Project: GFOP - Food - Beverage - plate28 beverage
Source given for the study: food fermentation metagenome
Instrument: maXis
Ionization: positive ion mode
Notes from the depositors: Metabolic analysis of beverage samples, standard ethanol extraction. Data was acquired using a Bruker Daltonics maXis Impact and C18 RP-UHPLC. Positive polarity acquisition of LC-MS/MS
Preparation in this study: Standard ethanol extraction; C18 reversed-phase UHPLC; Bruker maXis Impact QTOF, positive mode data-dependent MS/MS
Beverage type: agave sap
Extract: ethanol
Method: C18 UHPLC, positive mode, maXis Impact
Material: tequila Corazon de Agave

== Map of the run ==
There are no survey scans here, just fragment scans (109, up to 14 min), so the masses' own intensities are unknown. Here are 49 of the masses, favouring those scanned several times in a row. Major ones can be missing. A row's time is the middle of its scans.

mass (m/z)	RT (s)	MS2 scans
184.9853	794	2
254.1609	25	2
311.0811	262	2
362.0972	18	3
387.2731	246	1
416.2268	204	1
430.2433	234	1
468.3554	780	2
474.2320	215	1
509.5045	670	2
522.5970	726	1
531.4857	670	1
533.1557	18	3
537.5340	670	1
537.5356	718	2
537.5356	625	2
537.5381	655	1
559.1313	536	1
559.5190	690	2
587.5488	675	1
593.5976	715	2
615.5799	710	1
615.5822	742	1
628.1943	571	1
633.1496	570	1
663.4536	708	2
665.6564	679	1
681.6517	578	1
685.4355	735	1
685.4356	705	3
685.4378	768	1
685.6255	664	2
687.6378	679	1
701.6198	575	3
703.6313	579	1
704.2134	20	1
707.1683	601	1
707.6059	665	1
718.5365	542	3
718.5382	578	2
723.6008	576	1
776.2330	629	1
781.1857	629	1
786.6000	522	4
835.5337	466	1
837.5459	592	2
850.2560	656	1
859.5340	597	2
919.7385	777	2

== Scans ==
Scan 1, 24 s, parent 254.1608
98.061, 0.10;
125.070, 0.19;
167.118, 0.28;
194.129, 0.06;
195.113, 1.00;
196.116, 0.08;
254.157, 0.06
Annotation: [M+H]+ of C11H19N5O2; a weak lead is Verpacamide A, NC(N)=NCCCC1NC(=O)C2CCCN2C1=O or something close to it. Likely class: Carboxylic acids and derivatives.
Assigned peaks: m/z 98.061 C5H8NO+ | m/z 125.070 C6H9N2O+ | m/z 167.118 C9H15N2O+ (loss of C2H5N3O) | m/z 194.129 C10H16N3O+ (loss of CH4N2O) | m/z 195.113 C10H15N2O2+ (loss of CH5N3)

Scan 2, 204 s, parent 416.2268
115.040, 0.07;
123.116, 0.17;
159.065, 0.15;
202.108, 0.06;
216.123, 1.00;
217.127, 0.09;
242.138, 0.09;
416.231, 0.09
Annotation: Ion C20H34NO8+, likely [M+H]+ of C20H33NO8; structure open.
Assigned peaks: m/z 115.040 C5H7O3+ | m/z 159.065 C7H11O4+ | m/z 202.108 C9H16NO4+ | m/z 216.123 C10H18NO4+ | m/z 242.138 C12H20NO4+ | m/z 416.231 C20H34NO8+ (precursor)
Possible structures for C20H33NO8 [M+H]+ (probability): COC(=O)CCC(=O)OCCN1C(C)(C)CC(OC(=O)CCC(=O)O)CC1(C)C (in silico): 0.17 | other: 0.83

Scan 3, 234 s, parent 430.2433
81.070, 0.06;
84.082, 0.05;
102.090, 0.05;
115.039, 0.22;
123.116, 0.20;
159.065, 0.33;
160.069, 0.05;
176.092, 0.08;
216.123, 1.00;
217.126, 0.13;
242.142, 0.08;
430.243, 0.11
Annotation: Likely COC(=O)CCC(=O)OCCN1C(C)(C)CC(OC(=O)CCC(=O)OC)CC1(C)C (C21H35NO8, [M+H]+). Likely class: Carboxylic acids and derivatives.
Assigned peaks: m/z 81.070 C6H9+ | m/z 102.090 C5H12NO+ | m/z 115.039 C5H7O3+ | m/z 123.116 C9H15+ | m/z 159.065 C7H11O4+ | m/z 176.092 C7H14NO4+ | m/z 216.123 C10H18NO4+ | m/z 430.243 C21H36NO8+ (precursor)
Possible structures for C21H35NO8 [M+H]+ (probability): COC(=O)CCC(=O)OCCN1C(C)(C)CC(OC(=O)CCC(=O)OC)CC1(C)C: 0.78 | other: 0.22

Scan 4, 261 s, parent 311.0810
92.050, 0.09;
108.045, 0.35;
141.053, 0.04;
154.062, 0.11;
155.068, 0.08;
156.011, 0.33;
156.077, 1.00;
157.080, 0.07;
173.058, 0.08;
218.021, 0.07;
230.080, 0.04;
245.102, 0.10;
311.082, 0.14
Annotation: Likely Sulfadimethoxine, COc1cc(NS(=O)(=O)c2ccc(N)cc2)nc(OC)n1 (C12H14N4O4S, [M+H]+). Likely class: Benzene and substituted derivatives.
Assigned peaks: m/z 92.050 C6H6N+ | m/z 108.045 C6H6NO+ | m/z 154.062 C6H8N3O2+ | m/z 156.011 C6H6NO2S+ | m/z 156.077 C6H10N3O2+ | m/z 245.102 C12H13N4O2+ (loss of H2O2S) | m/z 311.082 C12H15N4O4S+ (precursor)
Possible structures for C12H14N4O4S [M+H]+ (probability): Sulfadimethoxine, COc1cc(NS(=O)(=O)c2ccc(N)cc2)nc(OC)n1: 0.79 | sulphamoprine, COc1cc(OC)nc(NS(=O)(=O)c2ccc(N)cc2)n1: 0.09 | Sulfadoxine, COc1ncnc(NS(=O)(=O)c2ccc(N)cc2)c1OC: 0.05 | other: 0.07

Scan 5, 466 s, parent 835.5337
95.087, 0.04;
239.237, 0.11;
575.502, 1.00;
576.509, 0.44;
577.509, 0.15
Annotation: Ion C43H80O13P+, likely [M+H]+ of C43H79O13P; structure open. Likely class: Glycerophospholipids.
Assigned peaks: m/z 239.237 C16H31O+ | m/z 575.502 C37H67O4+ | m/z 576.509 C37H68O4+•

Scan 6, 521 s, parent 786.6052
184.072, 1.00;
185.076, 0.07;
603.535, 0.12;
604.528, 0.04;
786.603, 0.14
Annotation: Lipid: PC 36:2 (C44H84NO8P, [M+H]+). Sum composition; the individual chains are not resolved.
Assigned peaks: m/z 184.072 C5H15NO4P+ | m/z 603.535 C39H71O4+ | m/z 786.603 C44H85NO8P+ (precursor)

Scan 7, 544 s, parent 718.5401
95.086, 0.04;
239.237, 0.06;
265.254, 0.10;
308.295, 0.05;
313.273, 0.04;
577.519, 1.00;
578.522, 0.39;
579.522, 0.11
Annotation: [M+H]+ of PE 34:1, C39H76NO8P (rule-based lipid annotation).
Assigned peaks: m/z 95.086 C7H11+ | m/z 239.237 C16H31O+ | m/z 265.254 C18H33O+ | m/z 308.295 C20H38NO+ | m/z 313.273 C19H37O3+ | m/z 577.519 C37H69O4+

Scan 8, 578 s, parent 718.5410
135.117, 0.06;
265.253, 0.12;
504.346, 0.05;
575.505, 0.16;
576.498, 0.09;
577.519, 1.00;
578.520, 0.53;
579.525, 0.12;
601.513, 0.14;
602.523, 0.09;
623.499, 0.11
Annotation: phosphatidylethanolamine; PE 34:1; C39H76NO8P; [M+H]+.
Assigned peaks: m/z 135.117 C10H15+ | m/z 265.253 C18H33O+ | m/z 504.346 C26H51NO6P+ | m/z 575.505 C37H67O4+ | m/z 576.498 C36H66NO4+ | m/z 577.519 C37H69O4+ | m/z 623.499 C34H72O7P+ (loss of C5H5NO)

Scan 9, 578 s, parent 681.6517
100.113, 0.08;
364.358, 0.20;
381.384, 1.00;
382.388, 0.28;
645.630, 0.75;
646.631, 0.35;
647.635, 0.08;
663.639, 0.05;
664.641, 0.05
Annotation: [M+H]+ of C42H84N2O4; a weak lead is CCCCCCC(O)CCCCCCCCCCC(=O)NCCCCCCNC(=O)CCCCCCCCCCC(O)CCCCCC or something close to it. Likely class: Fatty Acyls.
Assigned peaks: m/z 100.113 C6H14N+ | m/z 364.358 C24H46NO+ | m/z 381.384 C24H49N2O+ | m/z 645.630 C42H81N2O2+ (loss of 2 H2O) | m/z 663.639 C42H83N2O3+ (loss of H2O)

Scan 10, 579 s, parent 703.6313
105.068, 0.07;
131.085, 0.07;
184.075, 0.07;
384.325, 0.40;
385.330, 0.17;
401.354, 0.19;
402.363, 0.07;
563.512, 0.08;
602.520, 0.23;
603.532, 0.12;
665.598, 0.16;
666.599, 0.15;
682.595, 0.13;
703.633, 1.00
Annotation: Comes out with scan 9, and together they fit one molecule, C42H84N2O4, as [M+H]+ there and [M+Na]+ here. So this ion is probably C42H84N2NaO4+.
Assigned peaks: m/z 131.085 C10H11+ | m/z 603.532 C37H72NaO4+ | m/z 703.633 C42H84N2NaO4+ (precursor)

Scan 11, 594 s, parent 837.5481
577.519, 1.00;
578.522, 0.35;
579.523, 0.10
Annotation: Ion C43H82O13P+, likely [M+H]+ of C43H81O13P; structure open. Likely class: Glycerophospholipids.
Assigned peaks: m/z 577.519 C37H69O4+

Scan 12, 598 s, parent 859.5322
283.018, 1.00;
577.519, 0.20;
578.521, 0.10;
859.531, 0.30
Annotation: Elutes with scan 11, and the two masses fit one molecule, C43H81O13P, as [M+H]+ there and [M+Na]+ here. The ion is then C43H81NaO13P+.

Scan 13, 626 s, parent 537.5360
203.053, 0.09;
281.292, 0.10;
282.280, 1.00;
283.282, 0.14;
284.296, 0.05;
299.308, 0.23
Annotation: [M+H]+ of C34H68N2O2; a weak lead is N-[2-(hexadecanoylamino)ethyl]hexadecanamide, CCCCCCCCCCCCCCCC(=O)NCCNC(=O)CCCCCCCCCCCCCCC or something close to it. Likely class: Fatty Acyls.
Assigned peaks: m/z 282.280 C18H36NO+ | m/z 284.296 C18H38NO+ | m/z 299.308 C18H39N2O+

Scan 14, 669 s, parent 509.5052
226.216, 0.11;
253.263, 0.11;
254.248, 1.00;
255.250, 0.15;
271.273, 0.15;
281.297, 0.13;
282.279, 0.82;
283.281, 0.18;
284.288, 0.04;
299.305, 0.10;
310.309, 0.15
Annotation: [M+H]+ of C32H64N2O2; a weak lead is N-[2-(tetradecanoylamino)ethyl]hexadecanamide, CCCCCCCCCCCCCCCC(=O)NCCNC(=O)CCCCCCCCCCCCC or something close to it. Likely class: Fatty Acyls.
Assigned peaks: m/z 226.216 C14H28NO+ | m/z 253.263 C16H33N2+ | m/z 254.248 C16H32NO+ | m/z 281.297 C18H37N2+ | m/z 282.279 C18H36NO+ | m/z 299.305 C18H39N2O+ | m/z 310.309 C20H40NO+

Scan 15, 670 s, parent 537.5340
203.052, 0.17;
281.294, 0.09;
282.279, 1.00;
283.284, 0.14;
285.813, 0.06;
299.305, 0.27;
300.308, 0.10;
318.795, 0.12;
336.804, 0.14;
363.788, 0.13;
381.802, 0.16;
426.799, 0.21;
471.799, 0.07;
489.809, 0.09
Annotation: [M+H]+ of C34H68N2O2; a weak lead is N-[2-(hexadecanoylamino)ethyl]hexadecanamide, CCCCCCCCCCCCCCCC(=O)NCCNC(=O)CCCCCCCCCCCCCCC or something close to it. Likely class: Fatty Acyls.
Assigned peaks: m/z 281.294 C18H37N2+ | m/z 282.279 C18H36NO+ | m/z 299.305 C18H39N2O+

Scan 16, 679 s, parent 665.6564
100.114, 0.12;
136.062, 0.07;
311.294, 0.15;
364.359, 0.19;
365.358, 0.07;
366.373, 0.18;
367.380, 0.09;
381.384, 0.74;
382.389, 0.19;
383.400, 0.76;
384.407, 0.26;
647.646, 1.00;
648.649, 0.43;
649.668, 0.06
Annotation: Ion C42H85N2O3+, likely [M+H]+ of C42H84N2O3; structure open. Likely class: Fatty Acyls.
Assigned peaks: m/z 311.294 C20H39O2+ | m/z 364.359 C24H46NO+ | m/z 366.373 C24H48NO+ | m/z 381.384 C24H49N2O+ | m/z 383.400 C24H51N2O+ | m/z 647.646 C42H83N2O2+ (loss of H2O)
Possible structures for C42H84N2O3 [M+H]+ (probability): CCCCCCCCCCCCCCCCCC(=O)NCCCCCCNC(=O)CCCCCCCCCCC(O)CCCCCC (in silico): 0.19 | other: 0.81

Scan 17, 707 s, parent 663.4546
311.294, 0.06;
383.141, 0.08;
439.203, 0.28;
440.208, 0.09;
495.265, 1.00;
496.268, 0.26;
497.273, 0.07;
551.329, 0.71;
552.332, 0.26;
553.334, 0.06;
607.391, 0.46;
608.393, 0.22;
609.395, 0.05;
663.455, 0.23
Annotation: [M+H]+, C42H63O4P, CC(C)(C)c1ccc(OP(=O)(Oc2ccc(C(C)(C)C)cc2C(C)(C)C)Oc2ccc(C(C)(C)C)cc2C(C)(C)C)c(C(C)(C)C)c1, Tris(2,4-di-tert-butylphenyl)phosphate [level 2]. Class: Organic acids and derivatives > Organic phosphoric acids and derivatives.
Assigned peaks: m/z 383.141 C22H24O4P+ | m/z 439.203 C26H32O4P+ | m/z 495.265 C30H40O4P+ | m/z 551.329 C34H48O4P+ | m/z 607.391 C38H56O4P+ (loss of C4H8) | m/z 663.455 C42H64O4P+ (precursor)

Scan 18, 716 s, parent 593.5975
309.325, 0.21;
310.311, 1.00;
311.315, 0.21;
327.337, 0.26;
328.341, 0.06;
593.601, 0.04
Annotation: [M+H]+ of C38H76N2O2; probably CCCCCCCCCCCCCCCCCC(=O)NCCNC(=O)CCCCCCCCCCCCCCCCC or a near isomer. Likely class: Fatty Acyls.
Assigned peaks: m/z 309.325 C20H41N2+ | m/z 310.311 C20H40NO+ | m/z 327.337 C20H43N2O+ | m/z 593.601 C38H77N2O2+ (precursor)

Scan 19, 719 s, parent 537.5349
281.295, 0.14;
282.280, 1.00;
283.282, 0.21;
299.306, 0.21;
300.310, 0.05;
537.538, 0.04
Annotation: [M+H]+ of C34H68N2O2; a weak lead is N-[2-(hexadecanoylamino)ethyl]hexadecanamide, CCCCCCCCCCCCCCCC(=O)NCCNC(=O)CCCCCCCCCCCCCCC or something close to it. Likely class: Fatty Acyls.
Assigned peaks: m/z 281.295 C18H37N2+ | m/z 282.280 C18H36NO+ | m/z 299.306 C18H39N2O+ | m/z 537.538 C34H69N2O2+ (precursor)

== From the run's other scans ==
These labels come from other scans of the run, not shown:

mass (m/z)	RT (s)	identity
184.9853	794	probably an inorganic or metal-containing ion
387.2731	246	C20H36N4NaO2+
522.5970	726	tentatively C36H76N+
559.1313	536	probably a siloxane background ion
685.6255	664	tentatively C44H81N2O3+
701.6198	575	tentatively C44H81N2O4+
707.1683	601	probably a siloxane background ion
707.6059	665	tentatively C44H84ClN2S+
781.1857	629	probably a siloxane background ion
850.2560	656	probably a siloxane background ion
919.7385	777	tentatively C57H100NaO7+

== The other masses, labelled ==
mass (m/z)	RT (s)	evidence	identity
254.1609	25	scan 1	tentatively Verpacamide A or an isomer, C11H19N5O2 [M+H]+
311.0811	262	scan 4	likely Sulfadimethoxine, C12H14N4O4S [M+H]+, often an added standard
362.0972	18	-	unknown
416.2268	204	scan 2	probably C20H33NO8 [M+H]+
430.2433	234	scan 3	likely COC(=O)CCC(=O)OCCN1C(C)(C)CC(OC(=O)CCC(=O)OC)CC1(C)C, C21H35NO8 [M+H]+, usually a lab contaminant
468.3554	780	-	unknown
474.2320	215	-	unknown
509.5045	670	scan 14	tentatively N-[2-(tetradecanoylamino)ethyl]hexadecanamide or an isomer, C32H64N2O2 [M+H]+, usually a lab contaminant
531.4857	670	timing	probably [M+Na]+ of the molecule that gives 509.5045 (C32H64N2O2), usually a lab contaminant
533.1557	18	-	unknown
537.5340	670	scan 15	tentatively N-[2-(hexadecanoylamino)ethyl]hexadecanamide or an isomer, C34H68N2O2 [M+H]+, usually a lab contaminant
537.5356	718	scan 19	tentatively N-[2-(hexadecanoylamino)ethyl]hexadecanamide or an isomer, C34H68N2O2 [M+H]+, usually a lab contaminant
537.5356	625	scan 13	tentatively N-[2-(hexadecanoylamino)ethyl]hexadecanamide or an isomer, C34H68N2O2 [M+H]+, usually a lab contaminant
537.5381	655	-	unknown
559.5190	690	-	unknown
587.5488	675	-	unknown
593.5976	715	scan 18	likely CCCCCCCCCCCCCCCCCC(=O)NCCNC(=O)CCCCCCCCCCCCCCCCC or an isomer, C38H76N2O2 [M+H]+, usually a lab contaminant
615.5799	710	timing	probably [M+Na]+ of the molecule that gives 593.5976 (C38H76N2O2), usually a lab contaminant
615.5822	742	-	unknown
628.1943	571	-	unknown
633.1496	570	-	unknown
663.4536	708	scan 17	putatively Tris(2,4-di-tert-butylphenyl)phosphate, C42H63O4P [M+H]+, usually a lab contaminant
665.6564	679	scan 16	probably C42H84N2O3 [M+H]+
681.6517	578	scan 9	tentatively CCCCCCC(O)CCCCCCCCCCC(=O)NCCCCCCNC(=O)CCCCCCCCCCC(O)CCCCCC or an isomer, C42H84N2O4 [M+H]+, usually a lab contaminant
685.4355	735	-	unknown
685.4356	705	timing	probably [M+Na]+ of the molecule that gives 663.4536 (putatively Tris(2,4-di-tert-butylphenyl)phosphate), usually a lab contaminant
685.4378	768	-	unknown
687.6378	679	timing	probably [M+Na]+ of the molecule that gives 665.6564 (C42H84N2O3)
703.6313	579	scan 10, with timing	probably [M+Na]+ of the molecule that gives 681.6517 (C42H84N2O4), usually a lab contaminant
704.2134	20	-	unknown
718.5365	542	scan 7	PE 34:1, C39H76NO8P [M+H]+
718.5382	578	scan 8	PE 34:1, C39H76NO8P [M+H]+
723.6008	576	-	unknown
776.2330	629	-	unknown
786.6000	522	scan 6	PC 36:2, C44H84NO8P [M+H]+
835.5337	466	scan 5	probably C43H79O13P [M+H]+
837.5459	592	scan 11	probably C43H81O13P [M+H]+
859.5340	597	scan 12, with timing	probably [M+Na]+ of the molecule that gives 837.5459 (C43H81O13P)

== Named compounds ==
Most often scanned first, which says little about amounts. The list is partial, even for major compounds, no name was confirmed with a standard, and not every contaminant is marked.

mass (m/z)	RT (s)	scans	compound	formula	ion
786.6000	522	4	PC 36:2	C44H84NO8P	[M+H]+
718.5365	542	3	PE 34:1	C39H76NO8P	[M+H]+
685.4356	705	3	putatively Tris(2,4-di-tert-butylphenyl)phosphate, usually a lab contaminant	C42H63O4P	probably [M+Na]+
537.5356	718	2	tentatively N-[2-(hexadecanoylamino)ethyl]hexadecanamide or an isomer, usually a lab contaminant	C34H68N2O2	[M+H]+
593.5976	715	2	likely CCCCCCCCCCCCCCCCCC(=O)NCCNC(=O)CCCCCCCCCCCCCCCCC or an isomer, usually a lab contaminant	C38H76N2O2	[M+H]+
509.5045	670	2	tentatively N-[2-(tetradecanoylamino)ethyl]hexadecanamide or an isomer, usually a lab contaminant	C32H64N2O2	[M+H]+
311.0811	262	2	likely Sulfadimethoxine, often an added standard	C12H14N4O4S	[M+H]+
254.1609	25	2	tentatively Verpacamide A or an isomer	C11H19N5O2	[M+H]+
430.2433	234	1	likely COC(=O)CCC(=O)OCCN1C(C)(C)CC(OC(=O)CCC(=O)OC)CC1(C)C, usually a lab contaminant	C21H35NO8	[M+H]+
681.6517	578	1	tentatively CCCCCCC(O)CCCCCCCCCCC(=O)NCCCCCCNC(=O)CCCCCCCCCCC(O)CCCCCC or an isomer, usually a lab contaminant	C42H84N2O4	[M+H]+